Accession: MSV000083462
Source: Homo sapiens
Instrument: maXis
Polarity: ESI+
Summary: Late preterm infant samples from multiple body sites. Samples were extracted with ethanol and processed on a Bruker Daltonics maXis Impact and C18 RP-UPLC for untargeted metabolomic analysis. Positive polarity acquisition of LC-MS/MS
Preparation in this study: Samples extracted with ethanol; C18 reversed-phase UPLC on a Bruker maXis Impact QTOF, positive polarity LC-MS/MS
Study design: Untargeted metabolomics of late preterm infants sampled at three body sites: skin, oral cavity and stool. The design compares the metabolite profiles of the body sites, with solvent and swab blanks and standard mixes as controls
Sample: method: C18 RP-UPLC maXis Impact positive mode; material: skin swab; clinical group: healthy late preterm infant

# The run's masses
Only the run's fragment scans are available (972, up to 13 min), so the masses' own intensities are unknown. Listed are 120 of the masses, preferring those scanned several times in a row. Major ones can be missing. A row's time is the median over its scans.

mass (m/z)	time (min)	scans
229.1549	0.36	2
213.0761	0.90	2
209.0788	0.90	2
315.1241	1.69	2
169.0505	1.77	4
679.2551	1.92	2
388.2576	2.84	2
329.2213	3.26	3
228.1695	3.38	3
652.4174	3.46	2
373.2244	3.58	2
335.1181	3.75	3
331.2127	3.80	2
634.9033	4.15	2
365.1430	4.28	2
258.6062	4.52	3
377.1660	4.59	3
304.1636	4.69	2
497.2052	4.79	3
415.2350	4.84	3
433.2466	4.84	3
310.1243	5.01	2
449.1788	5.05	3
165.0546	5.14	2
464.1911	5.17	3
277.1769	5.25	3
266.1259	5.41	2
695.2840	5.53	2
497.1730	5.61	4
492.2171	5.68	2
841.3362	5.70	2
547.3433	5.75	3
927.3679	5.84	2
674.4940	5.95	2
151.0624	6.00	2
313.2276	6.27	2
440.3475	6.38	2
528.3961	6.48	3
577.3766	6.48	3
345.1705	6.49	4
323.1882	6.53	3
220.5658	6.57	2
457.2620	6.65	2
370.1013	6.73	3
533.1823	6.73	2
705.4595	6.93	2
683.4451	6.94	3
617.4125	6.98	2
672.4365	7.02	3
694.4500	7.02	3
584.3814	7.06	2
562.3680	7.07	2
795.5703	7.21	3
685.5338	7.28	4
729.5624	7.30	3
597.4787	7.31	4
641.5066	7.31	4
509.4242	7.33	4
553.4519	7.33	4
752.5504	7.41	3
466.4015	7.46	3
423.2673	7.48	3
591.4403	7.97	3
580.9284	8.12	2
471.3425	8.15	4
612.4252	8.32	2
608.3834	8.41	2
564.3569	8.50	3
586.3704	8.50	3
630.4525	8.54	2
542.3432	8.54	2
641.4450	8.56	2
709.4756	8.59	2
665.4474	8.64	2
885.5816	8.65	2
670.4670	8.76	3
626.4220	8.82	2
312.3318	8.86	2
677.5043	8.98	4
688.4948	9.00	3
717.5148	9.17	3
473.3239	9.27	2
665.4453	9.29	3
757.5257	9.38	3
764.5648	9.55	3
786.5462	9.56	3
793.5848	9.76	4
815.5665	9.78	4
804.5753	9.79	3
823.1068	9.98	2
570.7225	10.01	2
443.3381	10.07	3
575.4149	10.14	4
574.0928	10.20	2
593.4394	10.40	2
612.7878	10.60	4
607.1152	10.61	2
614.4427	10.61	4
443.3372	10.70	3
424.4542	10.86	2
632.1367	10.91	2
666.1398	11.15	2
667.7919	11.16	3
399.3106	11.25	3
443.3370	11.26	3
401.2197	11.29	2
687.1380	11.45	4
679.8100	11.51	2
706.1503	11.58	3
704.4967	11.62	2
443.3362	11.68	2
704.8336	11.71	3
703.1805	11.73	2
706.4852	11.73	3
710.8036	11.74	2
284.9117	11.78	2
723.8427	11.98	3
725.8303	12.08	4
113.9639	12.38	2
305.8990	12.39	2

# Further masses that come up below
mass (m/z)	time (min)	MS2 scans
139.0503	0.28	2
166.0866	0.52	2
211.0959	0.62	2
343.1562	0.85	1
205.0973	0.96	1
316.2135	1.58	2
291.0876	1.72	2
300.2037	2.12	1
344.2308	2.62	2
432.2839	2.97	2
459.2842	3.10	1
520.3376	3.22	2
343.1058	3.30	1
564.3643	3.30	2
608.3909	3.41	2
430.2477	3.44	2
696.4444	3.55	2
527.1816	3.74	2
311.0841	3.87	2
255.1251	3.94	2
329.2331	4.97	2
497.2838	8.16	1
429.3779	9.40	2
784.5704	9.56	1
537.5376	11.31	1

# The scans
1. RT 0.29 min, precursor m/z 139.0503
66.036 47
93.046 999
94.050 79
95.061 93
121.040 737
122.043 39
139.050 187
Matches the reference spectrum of Urocanic acid. Formula C6H6N2O2, ion [M+H]+, structure O=C(O)C=Cc1c[nH]cn1.
Peak formulas, by exact mass: 66.036: C4H4N+ loss of C2H3NO2; 93.046: C5H5N2+ loss of CH2O2; 95.061: C5H7N2+ loss of CO2; 121.040: C6H5N2O+ loss of H2O; 139.050: precursor

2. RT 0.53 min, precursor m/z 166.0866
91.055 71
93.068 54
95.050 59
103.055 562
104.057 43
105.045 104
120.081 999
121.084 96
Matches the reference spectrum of Phenylalanine. Formula C9H11NO2, ion [M+H]+, structure NC(Cc1ccccc1)C(=O)O. Stereochemistry is not determined. Class: Organic acids and derivatives / Carboxylic acids and derivatives.
Peak formulas, by exact mass: 91.055: C7H7+ benzyl/tropylium; 95.050: C6H7O+ loss of C3H5NO; 103.055: C8H7+ loss of CH5NO2; 120.081: C8H10N+ phenylalanine immonium

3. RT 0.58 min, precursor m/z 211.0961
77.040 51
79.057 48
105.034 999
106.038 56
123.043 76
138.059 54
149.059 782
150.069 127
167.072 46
Likely 2-(2-Hydroxyethoxy)ethyl benzoate, O=C(OCCOCCO)c1ccccc1 (C11H14O4, [M+H]+). Estimated probability 0.75. Class: Benzene and substituted derivatives.
Peak formulas, by exact mass: 77.040: C6H5+ phenyl; 105.034: C7H5O+ benzoyl; 123.043: C7H7O2+ loss of C4H8O2; 149.059: C9H9O2+ loss of C2H6O2; 167.072: C9H11O3+ loss of C2H4O
Candidates for C11H14O4 [M+H]+, with the chance of each: 2-(2-Hydroxyethoxy)ethyl benzoate, O=C(OCCOCCO)c1ccccc1: 0.75; not listed: 0.25

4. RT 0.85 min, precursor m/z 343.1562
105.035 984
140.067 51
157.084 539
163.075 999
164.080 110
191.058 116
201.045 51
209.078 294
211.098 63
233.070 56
Tentatively Di(propylene glycol) dibenzoate, CC(COCC(C)OC(=O)c1ccccc1)OC(=O)c1ccccc1 (C20H22O5, [M+H]+). Estimated probability 0.51.
Peak formulas, by exact mass: 105.035: C7H5O+; 163.075: C10H11O2+; 211.098: C11H15O4+
Candidates for C20H22O5 [M+H]+, with the chance of each: Di(propylene glycol) dibenzoate, CC(COCC(C)OC(=O)c1ccccc1)OC(=O)c1ccccc1: 0.51; 2-(2-benzoyloxypropoxy)propyl benzoate, CC(COC(=O)c1ccccc1)OCC(C)OC(=O)c1ccccc1: 0.20; 3-(3-benzoyloxypropoxy)propyl benzoate, O=C(OCCCOCCCOC(=O)c1ccccc1)c1ccccc1: 0.11; 3-(2-benzoyloxypropoxy)propyl benzoate, CC(COCCCOC(=O)c1ccccc1)OC(=O)c1ccccc1: 0.04; not listed: 0.14

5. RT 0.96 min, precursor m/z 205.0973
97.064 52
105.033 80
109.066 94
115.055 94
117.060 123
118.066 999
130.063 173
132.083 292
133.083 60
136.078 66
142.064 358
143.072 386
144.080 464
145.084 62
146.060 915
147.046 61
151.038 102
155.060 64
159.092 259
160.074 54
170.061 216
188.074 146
[M+H]+, C11H12N2O2, NC(Cc1c[nH]c2ccccc12)C(=O)O, Tryptophan [level 2]. Class: Indoles and derivatives.
Peak formulas, by exact mass: 115.055: C9H7+ loss of C2H6N2O2; 118.066: C8H8N+ loss of C3H5NO2; 132.083: C9H10N+ loss of C2H3NO2; 142.064: C10H8N+ loss of CH5NO2; 144.080: C10H10N+ loss of CH3NO2; 146.060: C9H8NO+ loss of C2H5NO; 159.092: C10H11N2+ tryptophan immonium; 170.061: C11H8NO+ loss of H2O + NH3; 188.074: C11H10NO2+ loss of NH3

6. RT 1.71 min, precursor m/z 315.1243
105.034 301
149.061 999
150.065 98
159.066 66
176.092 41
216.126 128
Likely Diethylene glycol dibenzoate, O=C(OCCOCCOC(=O)c1ccccc1)c1ccccc1 or a close isomer (C18H18O5, [M+H]+). Estimated probability 0.88.
Peak formulas, by exact mass: 105.034: C7H5O+; 149.061: C9H9O2+; 159.066: C7H11O4+
Candidates for C18H18O5 [M+H]+, with the chance of each: Diethylene glycol dibenzoate, O=C(OCCOCCOC(=O)c1ccccc1)c1ccccc1: 0.48; not listed: 0.52

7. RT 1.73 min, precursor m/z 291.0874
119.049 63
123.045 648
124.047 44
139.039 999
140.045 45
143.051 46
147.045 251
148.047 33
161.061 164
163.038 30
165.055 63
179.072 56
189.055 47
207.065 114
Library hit: epicatechin; C15H14O6; [M+H]+; Oc1cc(O)c2c(c1)OC(c1ccc(O)c(O)c1)C(O)C2. Could also be 3`,4,4`,5,7-Pentahydroxyflavan (Oc1cc(O)c2c(c1)OC(c1ccc(O)c(O)c1)CC2O).
Peak formulas, by exact mass: 119.049: C8H7O+; 123.045: C7H7O2+; 139.039: C7H7O3+; 143.051: C10H7O+; 147.045: C9H7O2+; 161.061: C10H9O2+; 163.038: C9H7O3+; 165.055: C9H9O3+; 179.072: C10H11O3+; 189.055: C11H9O3+; 207.065: C11H11O4+ loss of C4H4O2

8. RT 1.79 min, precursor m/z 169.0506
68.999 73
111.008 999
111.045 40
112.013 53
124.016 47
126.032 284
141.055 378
Tentatively 2,6-Dimethoxyquinone, COC1=CC(=O)C=C(OC)C1=O (C8H8O4, [M+H]+). Estimated probability 0.60. Class: Organooxygen compounds.
Peak formulas, by exact mass: 68.999: C3HO2+; 111.008: C5H3O3+ loss of C3H6O; 111.045: C6H7O2+ loss of C2H2O2; 141.055: C7H9O3+ loss of CO
Candidates for C8H8O4 [M+H]+, with the chance of each: 2,6-Dimethoxyquinone, COC1=CC(=O)C=C(OC)C1=O: 0.60; 2,5-Dimethoxy-1,4-benzoquinone, COC1=CC(=O)C(OC)=CC1=O: 0.14; 4,5-dimethoxycyclohexa-3,5-diene-1,2-dione, COC1=CC(=O)C(=O)C=C1OC: 0.05; 3,5-dimethoxycyclohexa-3,5-diene-1,2-dione, COC1=CC(=O)C(=O)C(OC)=C1: 0.04; not listed: 0.17

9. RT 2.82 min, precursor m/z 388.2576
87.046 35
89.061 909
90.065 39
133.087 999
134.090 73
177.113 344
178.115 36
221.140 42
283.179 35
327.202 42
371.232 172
[M+NH4]+ of C16H34O9: Octaethylene glycol, OCCOCCOCCOCCOCCOCCOCCOCCO. Estimated probability 0.93. Class: Organooxygen compounds.
Peak formulas, by exact mass: 89.061: C4H9O2+; 133.087: C6H13O3+; 177.113: C8H17O4+; 327.202: C14H31O8+ loss of C2H7NO; 371.232: C16H35O9+ loss of NH3
Candidates for C16H34O9 [M+NH4]+, with the chance of each: Octaethylene glycol, OCCOCCOCCOCCOCCOCCOCCOCCO: 0.93; not listed: 0.07

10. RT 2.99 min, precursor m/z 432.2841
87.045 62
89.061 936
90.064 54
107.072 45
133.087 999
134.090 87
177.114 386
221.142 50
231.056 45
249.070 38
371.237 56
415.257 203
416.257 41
Likely Nonaethylene glycol, OCCOCCOCCOCCOCCOCCOCCOCCOCCO (C18H38O10, [M+NH4]+). Estimated probability 0.86. Class: Organooxygen compounds.
Peak formulas, by exact mass: 87.045: C4H7O2+; 89.061: C4H9O2+; 107.072: C4H11O3+; 133.087: C6H13O3+; 177.114: C8H17O4+; 221.142: C10H21O5+; 415.257: C18H39O10+ loss of NH3
Candidates for C18H38O10 [M+NH4]+, with the chance of each: Nonaethylene glycol, OCCOCCOCCOCCOCCOCCOCCOCCOCCO: 0.86; not listed: 0.14

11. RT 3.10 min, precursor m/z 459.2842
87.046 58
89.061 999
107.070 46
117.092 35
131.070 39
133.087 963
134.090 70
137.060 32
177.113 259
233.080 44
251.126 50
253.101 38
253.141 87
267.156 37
Likely decaethylene glycol, OCCOCCOCCOCCOCCOCCOCCOCCOCCOCCO (C20H42O11, [M+H]+). Estimated probability 0.88.
Peak formulas, by exact mass: 87.046: C4H7O2+; 89.061: C4H9O2+; 107.070: C4H11O3+; 133.087: C6H13O3+; 177.113: C8H17O4+; 233.080: C13H13O4+
Candidates for C20H42O11 [M+H]+, with the chance of each: decaethylene glycol, OCCOCCOCCOCCOCCOCCOCCOCCOCCOCCO: 0.88; not listed: 0.12

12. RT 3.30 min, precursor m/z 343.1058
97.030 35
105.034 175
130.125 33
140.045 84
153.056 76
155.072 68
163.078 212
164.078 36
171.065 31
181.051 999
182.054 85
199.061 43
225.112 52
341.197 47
Tentatively COc1cc(C(=O)OCC2OC(O)C(O)C(O)C2O)cc(OC)c1O or a related isomer (C15H20O10, [M+H-H2O]+). Estimated probability 0.51.
Peak formulas, by exact mass: 105.034: C7H5O+; 153.056: C8H9O3+; 155.072: C8H11O3+; 163.078: C10H11O2+; 181.051: C9H9O4+; 199.061: C9H11O5+; 225.112: C12H17O4+
Candidates for C15H20O10 [M+H-H2O]+, with the chance of each: COc1cc(C(=O)OCC2OC(O)C(O)C(O)C2O)cc(OC)c1O: 0.30; Benzoic acid + 1O, 2MeO, O-Hex, COc1cc(C(=O)OC2OC(CO)C(O)C(O)C2O)cc(OC)c1O: 0.08; COc1cc(C(=O)OC2C(O)OC(CO)C(O)C2O)cc(OC)c1O: 0.05; COc1cc(C(=O)OC2C(O)C(O)OC(CO)C2O)cc(OC)c1O (in silico): 0.04; not listed: 0.53

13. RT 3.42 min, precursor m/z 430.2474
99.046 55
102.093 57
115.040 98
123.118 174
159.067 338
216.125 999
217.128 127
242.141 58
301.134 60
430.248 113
Likely COC(=O)CCC(=O)OCCN1C(C)(C)CC(OC(=O)CCC(=O)OC)CC1(C)C (C21H35NO8, [M+H]+). Estimated probability 0.78. Class: Carboxylic acids and derivatives.
Peak formulas, by exact mass: 99.046: C5H7O2+; 102.093: C5H12NO+; 115.040: C5H7O3+; 123.118: C9H15+; 159.067: C7H11O4+; 216.125: C10H18NO4+; 242.141: C12H20NO4+; 301.134: C14H21O7+; 430.248: precursor
Candidates for C21H35NO8 [M+H]+, with the chance of each: COC(=O)CCC(=O)OCCN1C(C)(C)CC(OC(=O)CCC(=O)OC)CC1(C)C: 0.78; not listed: 0.22

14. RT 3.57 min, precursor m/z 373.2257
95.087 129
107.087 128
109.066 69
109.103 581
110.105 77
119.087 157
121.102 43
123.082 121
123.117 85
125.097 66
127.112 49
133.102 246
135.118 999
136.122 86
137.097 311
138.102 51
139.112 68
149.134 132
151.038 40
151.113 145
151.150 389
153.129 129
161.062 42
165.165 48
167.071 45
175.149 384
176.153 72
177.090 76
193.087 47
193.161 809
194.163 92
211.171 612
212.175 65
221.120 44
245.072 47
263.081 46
Level 2: C19H32O7 | [M+H]+ | CC1=C(CCC(C)OC2OC(CO)C(O)C(O)C2O)C(C)(C)CC(=O)C1 Stereochemistry is not determined.
Peak formulas, by exact mass: 95.087: C7H11+; 107.087: C8H11+; 109.066: C7H9O+; 109.103: C8H13+; 119.087: C9H11+; 121.102: C9H13+; 123.082: C8H11O+; 123.117: C9H15+; 125.097: C8H13O+; 133.102: C10H13+; 135.118: C10H15+; 137.097: C9H13O+; 139.112: C9H15O+; 149.134: C11H17+; 151.113: C10H15O+; 151.150: C11H19+; 153.129: C10H17O+; 165.165: C12H21+; 175.149: C13H19+; 193.161: C13H21O+; 211.171: C13H23O2+

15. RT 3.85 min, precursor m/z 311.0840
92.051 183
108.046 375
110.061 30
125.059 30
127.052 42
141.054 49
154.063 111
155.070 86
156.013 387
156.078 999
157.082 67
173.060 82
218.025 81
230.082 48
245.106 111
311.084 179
Tentatively Sulfadimethoxine, COc1cc(NS(=O)(=O)c2ccc(N)cc2)nc(OC)n1 (C12H14N4O4S, [M+H]+). A better scan would help confirm this. Estimated probability 0.63.
Peak formulas, by exact mass: 92.051: C6H6N+; 108.046: C6H6NO+; 127.052: C5H7N2O2+; 154.063: C6H8N3O2+; 156.013: C6H6NO2S+; 156.078: C6H10N3O2+; 218.025: C6H8N3O4S+ loss of C6H7N; 245.106: C12H13N4O2+ loss of H2O2S; 311.084: precursor
Candidates for C12H14N4O4S [M+H]+, with the chance of each: Sulfadimethoxine, COc1cc(NS(=O)(=O)c2ccc(N)cc2)nc(OC)n1: 0.63; sulphamoprine, COc1cc(OC)nc(NS(=O)(=O)c2ccc(N)cc2)n1: 0.07; Sulfadoxine, COc1ncnc(NS(=O)(=O)c2ccc(N)cc2)c1OC: 0.04; not listed: 0.26

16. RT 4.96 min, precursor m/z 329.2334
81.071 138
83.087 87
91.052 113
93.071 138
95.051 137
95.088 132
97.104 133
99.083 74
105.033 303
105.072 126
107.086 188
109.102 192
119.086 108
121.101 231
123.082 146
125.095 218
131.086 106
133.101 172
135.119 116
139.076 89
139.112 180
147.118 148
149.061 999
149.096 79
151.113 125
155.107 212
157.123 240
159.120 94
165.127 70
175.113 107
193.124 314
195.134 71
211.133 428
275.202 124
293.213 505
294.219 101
Tentatively the lipid FA 18:2;O3 (C18H32O5, [M+H]+). Estimated probability 0.57.
Peak formulas, by exact mass: 81.071: C6H9+; 83.087: C6H11+; 93.071: C7H9+; 95.051: C6H7O+; 95.088: C7H11+; 97.104: C7H13+; 99.083: C6H11O+; 105.033: C7H5O+; 105.072: C8H9+; 107.086: C8H11+; 109.102: C8H13+; 119.086: C9H11+; 121.101: C9H13+; 123.082: C8H11O+; 131.086: C10H11+; 133.101: C10H13+; 135.119: C10H15+; 139.076: C8H11O2+; 139.112: C9H15O+; 147.118: C11H15+; 149.061: C9H9O2+; 149.096: C10H13O+; 151.113: C10H15O+; 155.107: C9H15O2+; 157.123: C9H17O2+; 159.120: C12H15+; 165.127: C11H17O+; 175.113: C12H15O+; 211.133: C12H19O3+; 275.202: C18H27O2+ loss of 3 H2O; 293.213: C18H29O3+ loss of 2 H2O

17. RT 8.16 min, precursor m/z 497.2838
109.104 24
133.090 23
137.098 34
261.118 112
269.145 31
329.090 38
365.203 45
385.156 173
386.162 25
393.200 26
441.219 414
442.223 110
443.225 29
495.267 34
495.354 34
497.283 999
Tentatively bis(2,4-ditert-butylphenyl) hydrogen phosphate, CC(C)(C)c1ccc(OP(=O)(O)Oc2ccc(C(C)(C)C)cc2C(C)(C)C)c(C(C)(C)C)c1 (C28H43O4P, [M+Na]+). Estimated probability 0.52. Class: Organic phosphoric acids and derivatives. Another ion of the same compound would help confirm this.
Peak formulas, by exact mass: 137.098: C9H13O+; 329.090: C16H19NaO4P+; 385.156: C20H27NaO4P+; 441.219: C24H35NaO4P+ loss of C4H8; 497.283: precursor

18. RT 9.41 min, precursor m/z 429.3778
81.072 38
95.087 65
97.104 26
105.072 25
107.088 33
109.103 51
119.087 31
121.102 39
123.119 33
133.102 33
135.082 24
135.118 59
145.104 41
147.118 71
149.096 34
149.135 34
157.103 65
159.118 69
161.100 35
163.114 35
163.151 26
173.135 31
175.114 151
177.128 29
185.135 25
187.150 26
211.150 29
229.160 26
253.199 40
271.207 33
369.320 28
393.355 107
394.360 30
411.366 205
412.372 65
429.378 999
Tentatively CCC(CCC(C)C1CCC2C3C(=O)C=C4CC(O)CCC4(C)C3CCC12C)C(C)C or a related isomer (C29H48O2, [M+H]+). Estimated probability 0.51.
Peak formulas, by exact mass: 81.072: C6H9+; 95.087: C7H11+; 97.104: C7H13+; 105.072: C8H9+; 107.088: C8H11+; 109.103: C8H13+; 119.087: C9H11+; 121.102: C9H13+; 123.119: C9H15+; 133.102: C10H13+; 135.082: C9H11O+; 135.118: C10H15+; 145.104: C11H13+; 147.118: C11H15+; 149.096: C10H13O+; 149.135: C11H17+; 157.103: C12H13+; 159.118: C12H15+; 163.114: C11H15O+; 163.151: C12H19+; 173.135: C13H17+; 175.114: C12H15O+; 177.128: C12H17O+; 185.135: C14H17+; 187.150: C14H19+; 211.150: C16H19+; 229.160: C16H21O+; 271.207: C19H27O+; 369.320: C26H41O+ loss of C3H8O; 393.355: C29H45+ loss of 2 H2O; 411.366: C29H47O+ loss of H2O; 429.378: precursor
Candidates for C29H48O2 [M+H]+, with the chance of each: CCC(CCC(C)C1CCC2C3C(=O)C=C4CC(O)CCC4(C)C3CCC12C)C(C)C: 0.35; CCC(CCC(C)C1CCC2C3C(C=O)=C4CC(O)CCC4(C)C3CCC12C)C(C)C: 0.07; Stigmastane-3,6-dione, CCC(CCC(C)C1CCC2C3CC(=O)C4CC(=O)CCC4(C)C3CCC12C)C(C)C: 0.05; not listed: 0.53

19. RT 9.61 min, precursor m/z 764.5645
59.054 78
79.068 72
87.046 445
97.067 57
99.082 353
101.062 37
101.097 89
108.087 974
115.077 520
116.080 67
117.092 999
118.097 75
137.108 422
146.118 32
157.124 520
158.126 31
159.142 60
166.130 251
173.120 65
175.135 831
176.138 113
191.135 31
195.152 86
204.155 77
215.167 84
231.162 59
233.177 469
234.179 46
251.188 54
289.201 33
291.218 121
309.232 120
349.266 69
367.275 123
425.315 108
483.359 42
Tentatively the lipid PC O-36:6 (C44H78NO7P, [M+H]+). A better scan would help confirm this. Estimated probability 0.64.
Peak formulas, by exact mass: 87.046: C4H7O2+; 97.067: C6H9O+; 99.082: C6H11O+; 101.097: C6H13O+; 115.077: C6H11O2+; 117.092: C6H13O2+; 157.124: C9H17O2+; 175.135: C9H19O3+; 215.167: C12H23O3+; 231.162: C12H23O4+; 233.177: C12H25O4+

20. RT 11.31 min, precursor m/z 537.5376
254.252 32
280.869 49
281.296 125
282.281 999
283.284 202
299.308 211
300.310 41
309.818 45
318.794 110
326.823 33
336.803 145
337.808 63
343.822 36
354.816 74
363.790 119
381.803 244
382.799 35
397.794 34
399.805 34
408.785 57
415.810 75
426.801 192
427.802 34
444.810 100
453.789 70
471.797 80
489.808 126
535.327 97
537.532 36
Tentatively N-[2-(hexadecanoylamino)ethyl]hexadecanamide, CCCCCCCCCCCCCCCC(=O)NCCNC(=O)CCCCCCCCCCCCCCC or a related isomer (C34H68N2O2, [M+H]+). Estimated probability 0.65. Class: Fatty Acyls.
Peak formulas, by exact mass: 281.296: C18H37N2+; 282.281: C18H36NO+; 299.308: C18H39N2O+

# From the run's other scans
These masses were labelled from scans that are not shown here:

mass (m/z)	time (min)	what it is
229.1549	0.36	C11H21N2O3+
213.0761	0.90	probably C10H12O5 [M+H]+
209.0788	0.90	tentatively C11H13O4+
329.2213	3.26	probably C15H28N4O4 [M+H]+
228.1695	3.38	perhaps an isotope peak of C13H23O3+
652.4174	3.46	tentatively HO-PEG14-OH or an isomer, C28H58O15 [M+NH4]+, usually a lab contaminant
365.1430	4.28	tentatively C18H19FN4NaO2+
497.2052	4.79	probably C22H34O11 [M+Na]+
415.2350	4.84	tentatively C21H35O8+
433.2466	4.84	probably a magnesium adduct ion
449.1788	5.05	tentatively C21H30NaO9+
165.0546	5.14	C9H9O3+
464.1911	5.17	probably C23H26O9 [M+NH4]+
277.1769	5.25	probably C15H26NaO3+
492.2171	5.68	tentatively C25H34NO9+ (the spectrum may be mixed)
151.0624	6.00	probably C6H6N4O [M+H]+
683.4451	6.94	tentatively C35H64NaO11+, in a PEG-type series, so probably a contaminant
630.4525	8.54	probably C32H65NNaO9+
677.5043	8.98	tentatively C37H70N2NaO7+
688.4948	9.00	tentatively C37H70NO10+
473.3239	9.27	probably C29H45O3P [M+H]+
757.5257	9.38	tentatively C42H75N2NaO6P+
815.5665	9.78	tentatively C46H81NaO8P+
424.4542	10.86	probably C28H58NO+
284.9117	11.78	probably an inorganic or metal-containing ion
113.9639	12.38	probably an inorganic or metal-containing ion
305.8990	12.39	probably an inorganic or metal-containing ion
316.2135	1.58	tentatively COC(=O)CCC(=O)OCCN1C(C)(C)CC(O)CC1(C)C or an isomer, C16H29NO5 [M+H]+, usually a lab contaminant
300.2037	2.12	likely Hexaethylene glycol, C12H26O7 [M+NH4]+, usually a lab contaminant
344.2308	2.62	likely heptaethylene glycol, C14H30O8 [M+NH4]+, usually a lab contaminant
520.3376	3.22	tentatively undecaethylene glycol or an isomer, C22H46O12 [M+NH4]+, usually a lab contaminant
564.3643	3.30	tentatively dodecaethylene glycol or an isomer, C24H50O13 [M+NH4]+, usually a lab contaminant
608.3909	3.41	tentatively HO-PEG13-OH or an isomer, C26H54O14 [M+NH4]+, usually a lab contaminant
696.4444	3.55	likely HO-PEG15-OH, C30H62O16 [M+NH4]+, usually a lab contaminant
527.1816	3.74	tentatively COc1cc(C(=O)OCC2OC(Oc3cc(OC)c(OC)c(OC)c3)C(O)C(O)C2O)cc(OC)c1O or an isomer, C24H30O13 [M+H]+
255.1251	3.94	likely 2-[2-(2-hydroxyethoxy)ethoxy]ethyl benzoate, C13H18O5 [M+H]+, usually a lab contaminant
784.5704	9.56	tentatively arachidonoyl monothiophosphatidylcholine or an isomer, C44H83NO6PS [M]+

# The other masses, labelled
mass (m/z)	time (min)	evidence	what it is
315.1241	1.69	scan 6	likely Diethylene glycol dibenzoate or an isomer, C18H18O5 [M+H]+, usually a lab contaminant
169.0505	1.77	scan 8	tentatively 2,6-Dimethoxyquinone, C8H8O4 [M+H]+
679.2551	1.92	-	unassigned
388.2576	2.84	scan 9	Octaethylene glycol, C16H34O9 [M+NH4]+, usually a lab contaminant
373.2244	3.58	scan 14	putatively CC1=C(CCC(C)OC2OC(CO)C(O)C(O)C2O)C(C)(C)CC(=O)C1 or an isomer, C19H32O7 [M+H]+
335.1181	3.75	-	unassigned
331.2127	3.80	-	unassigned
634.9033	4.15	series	likely a PEG-type polymer or detergent, one of a series with steps of C2H4O
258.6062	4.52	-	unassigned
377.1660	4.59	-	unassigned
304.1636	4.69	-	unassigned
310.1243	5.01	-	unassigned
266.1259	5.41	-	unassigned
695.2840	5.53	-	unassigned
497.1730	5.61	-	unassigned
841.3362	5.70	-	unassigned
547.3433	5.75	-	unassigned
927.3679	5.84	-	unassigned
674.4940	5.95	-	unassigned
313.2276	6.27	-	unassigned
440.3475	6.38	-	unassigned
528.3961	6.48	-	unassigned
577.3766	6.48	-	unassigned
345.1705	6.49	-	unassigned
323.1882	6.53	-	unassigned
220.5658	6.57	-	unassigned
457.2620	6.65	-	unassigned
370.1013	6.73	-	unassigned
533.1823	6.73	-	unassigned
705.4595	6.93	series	likely a PEG-type polymer or detergent, one of a series with steps of C2H4O
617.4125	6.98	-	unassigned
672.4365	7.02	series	likely a PEG-type polymer or detergent, one of a series with steps of C2H4O
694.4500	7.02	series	likely a PEG-type polymer or detergent, one of a series with steps of C2H4O
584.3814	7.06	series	likely a PEG-type polymer or detergent, one of a series with steps of C2H4O
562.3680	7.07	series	likely a PEG-type polymer or detergent, one of a series with steps of C2H4O
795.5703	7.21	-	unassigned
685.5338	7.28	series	likely a PEG-type polymer or detergent, one of a series with steps of C2H4O
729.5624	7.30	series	likely a PEG-type polymer or detergent, one of a series with steps of C2H4O
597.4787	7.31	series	likely a PEG-type polymer or detergent, one of a series with steps of C2H4O
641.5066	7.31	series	likely a PEG-type polymer or detergent, one of a series with steps of C2H4O
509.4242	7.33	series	likely a PEG-type polymer or detergent, one of a series with steps of C2H4O
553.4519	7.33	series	likely a PEG-type polymer or detergent, one of a series with steps of C2H4O
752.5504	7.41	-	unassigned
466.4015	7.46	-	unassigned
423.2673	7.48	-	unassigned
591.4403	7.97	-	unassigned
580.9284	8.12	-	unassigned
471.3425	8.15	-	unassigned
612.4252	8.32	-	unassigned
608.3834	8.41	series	likely a PEG-type polymer or detergent, one of a series with steps of C2H4O
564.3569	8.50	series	likely a PEG-type polymer or detergent, one of a series with steps of C2H4O
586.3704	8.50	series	likely a PEG-type polymer or detergent, one of a series with steps of C2H4O
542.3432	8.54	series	likely a PEG-type polymer or detergent, one of a series with steps of C2H4O
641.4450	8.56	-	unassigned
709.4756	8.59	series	likely a PEG-type polymer or detergent, one of a series with steps of C2H4O
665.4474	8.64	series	likely a PEG-type polymer or detergent, one of a series with steps of C2H4O
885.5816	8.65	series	likely a PEG-type polymer or detergent, one of a series with steps of C2H4O
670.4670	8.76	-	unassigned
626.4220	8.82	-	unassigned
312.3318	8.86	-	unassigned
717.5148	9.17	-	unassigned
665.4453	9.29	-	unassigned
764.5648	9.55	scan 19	tentatively PC O-36:6, C44H78NO7P [M+H]+
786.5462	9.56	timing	probably [M+Na]+ of the molecule that gives 764.5648 (tentatively PC O-36:6)
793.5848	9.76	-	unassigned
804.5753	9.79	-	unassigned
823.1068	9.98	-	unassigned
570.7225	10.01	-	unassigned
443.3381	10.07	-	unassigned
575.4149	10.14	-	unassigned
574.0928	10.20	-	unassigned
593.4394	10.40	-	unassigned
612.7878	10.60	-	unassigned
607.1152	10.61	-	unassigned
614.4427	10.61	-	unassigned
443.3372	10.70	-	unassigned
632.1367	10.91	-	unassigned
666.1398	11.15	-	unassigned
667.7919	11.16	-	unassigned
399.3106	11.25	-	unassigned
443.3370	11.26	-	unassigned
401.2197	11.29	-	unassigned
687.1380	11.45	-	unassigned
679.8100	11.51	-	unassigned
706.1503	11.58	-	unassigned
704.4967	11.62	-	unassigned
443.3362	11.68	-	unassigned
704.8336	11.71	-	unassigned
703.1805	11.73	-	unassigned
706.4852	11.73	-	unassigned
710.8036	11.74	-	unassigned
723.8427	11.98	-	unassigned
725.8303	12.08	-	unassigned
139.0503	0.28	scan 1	putatively Urocanic acid, C6H6N2O2 [M+H]+
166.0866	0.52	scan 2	putatively Phenylalanine, C9H11NO2 [M+H]+
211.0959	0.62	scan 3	likely 2-(2-Hydroxyethoxy)ethyl benzoate, C11H14O4 [M+H]+, usually a lab contaminant
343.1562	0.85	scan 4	tentatively Di(propylene glycol) dibenzoate, C20H22O5 [M+H]+, usually a lab contaminant
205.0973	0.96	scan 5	putatively Tryptophan, C11H12N2O2 [M+H]+
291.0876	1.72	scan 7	putatively epicatechin or an isomer, C15H14O6 [M+H]+
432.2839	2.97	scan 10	likely Nonaethylene glycol, C18H38O10 [M+NH4]+, usually a lab contaminant
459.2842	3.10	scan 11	likely decaethylene glycol, C20H42O11 [M+H]+, usually a lab contaminant
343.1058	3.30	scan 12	tentatively COc1cc(C(=O)OCC2OC(O)C(O)C(O)C2O)cc(OC)c1O or an isomer, C15H20O10 [M+H-H2O]+
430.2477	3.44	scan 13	likely COC(=O)CCC(=O)OCCN1C(C)(C)CC(OC(=O)CCC(=O)OC)CC1(C)C, C21H35NO8 [M+H]+, usually a lab contaminant
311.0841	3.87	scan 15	tentatively Sulfadimethoxine, C12H14N4O4S [M+H]+, often an added standard
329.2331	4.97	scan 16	tentatively FA 18:2;O3, C18H32O5 [M+H]+
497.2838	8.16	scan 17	tentatively bis(2,4-ditert-butylphenyl) hydrogen phosphate, C28H43O4P [M+Na]+, usually a lab contaminant
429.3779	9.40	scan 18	tentatively CCC(CCC(C)C1CCC2C3C(=O)C=C4CC(O)CCC4(C)C3CCC12C)C(C)C or an isomer, C29H48O2 [M+H]+
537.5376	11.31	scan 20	tentatively N-[2-(hexadecanoylamino)ethyl]hexadecanamide or an isomer, C34H68N2O2 [M+H]+, usually a lab contaminant

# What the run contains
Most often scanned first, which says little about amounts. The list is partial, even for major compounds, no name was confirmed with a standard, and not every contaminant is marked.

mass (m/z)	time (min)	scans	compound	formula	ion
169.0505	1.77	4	tentatively 2,6-Dimethoxyquinone	C8H8O4	[M+H]+
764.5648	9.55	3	tentatively PC O-36:6	C44H78NO7P	[M+H]+
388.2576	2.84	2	Octaethylene glycol, usually a lab contaminant	C16H34O9	[M+NH4]+
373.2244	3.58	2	putatively CC1=C(CCC(C)OC2OC(CO)C(O)C(O)C2O)C(C)(C)CC(=O)C1 or an isomer	C19H32O7	[M+H]+
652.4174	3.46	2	tentatively HO-PEG14-OH or an isomer, usually a lab contaminant	C28H58O15	[M+NH4]+
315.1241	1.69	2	likely Diethylene glycol dibenzoate or an isomer, usually a lab contaminant	C18H18O5	[M+H]+
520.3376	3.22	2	tentatively undecaethylene glycol or an isomer, usually a lab contaminant	C22H46O12	[M+NH4]+
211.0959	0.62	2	likely 2-(2-Hydroxyethoxy)ethyl benzoate, usually a lab contaminant	C11H14O4	[M+H]+
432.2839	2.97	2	likely Nonaethylene glycol, usually a lab contaminant	C18H38O10	[M+NH4]+
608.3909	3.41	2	tentatively HO-PEG13-OH or an isomer, usually a lab contaminant	C26H54O14	[M+NH4]+
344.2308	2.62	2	likely heptaethylene glycol, usually a lab contaminant	C14H30O8	[M+NH4]+
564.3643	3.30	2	tentatively dodecaethylene glycol or an isomer, usually a lab contaminant	C24H50O13	[M+NH4]+
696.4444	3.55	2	likely HO-PEG15-OH, usually a lab contaminant	C30H62O16	[M+NH4]+
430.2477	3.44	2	likely COC(=O)CCC(=O)OCCN1C(C)(C)CC(OC(=O)CCC(=O)OC)CC1(C)C, usually a lab contaminant	C21H35NO8	[M+H]+
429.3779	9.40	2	tentatively CCC(CCC(C)C1CCC2C3C(=O)C=C4CC(O)CCC4(C)C3CCC12C)C(C)C or an isomer	C29H48O2	[M+H]+
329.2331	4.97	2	tentatively FA 18:2;O3	C18H32O5	[M+H]+
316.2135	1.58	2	tentatively COC(=O)CCC(=O)OCCN1C(C)(C)CC(O)CC1(C)C or an isomer, usually a lab contaminant	C16H29NO5	[M+H]+
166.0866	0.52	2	putatively Phenylalanine	C9H11NO2	[M+H]+
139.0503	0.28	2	putatively Urocanic acid	C6H6N2O2	[M+H]+
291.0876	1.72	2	putatively epicatechin or an isomer	C15H14O6	[M+H]+
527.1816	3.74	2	tentatively COc1cc(C(=O)OCC2OC(Oc3cc(OC)c(OC)c(OC)c3)C(O)C(O)C2O)cc(OC)c1O or an isomer	C24H30O13	[M+H]+
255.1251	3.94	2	likely 2-[2-(2-hydroxyethoxy)ethoxy]ethyl benzoate, usually a lab contaminant	C13H18O5	[M+H]+
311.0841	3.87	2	tentatively Sulfadimethoxine, often an added standard	C12H14N4O4S	[M+H]+
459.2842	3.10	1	likely decaethylene glycol, usually a lab contaminant	C20H42O11	[M+H]+
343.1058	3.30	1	tentatively COc1cc(C(=O)OCC2OC(O)C(O)C(O)C2O)cc(OC)c1O or an isomer	C15H20O10	[M+H-H2O]+
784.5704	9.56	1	tentatively arachidonoyl monothiophosphatidylcholine or an isomer	C44H83NO6PS	[M]+
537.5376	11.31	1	tentatively N-[2-(hexadecanoylamino)ethyl]hexadecanamide or an isomer, usually a lab contaminant	C34H68N2O2	[M+H]+
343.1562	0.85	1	tentatively Di(propylene glycol) dibenzoate, usually a lab contaminant	C20H22O5	[M+H]+
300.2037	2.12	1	likely Hexaethylene glycol, usually a lab contaminant	C12H26O7	[M+NH4]+
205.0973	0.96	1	putatively Tryptophan	C11H12N2O2	[M+H]+
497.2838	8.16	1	tentatively bis(2,4-ditert-butylphenyl) hydrogen phosphate, usually a lab contaminant	C28H43O4P	[M+Na]+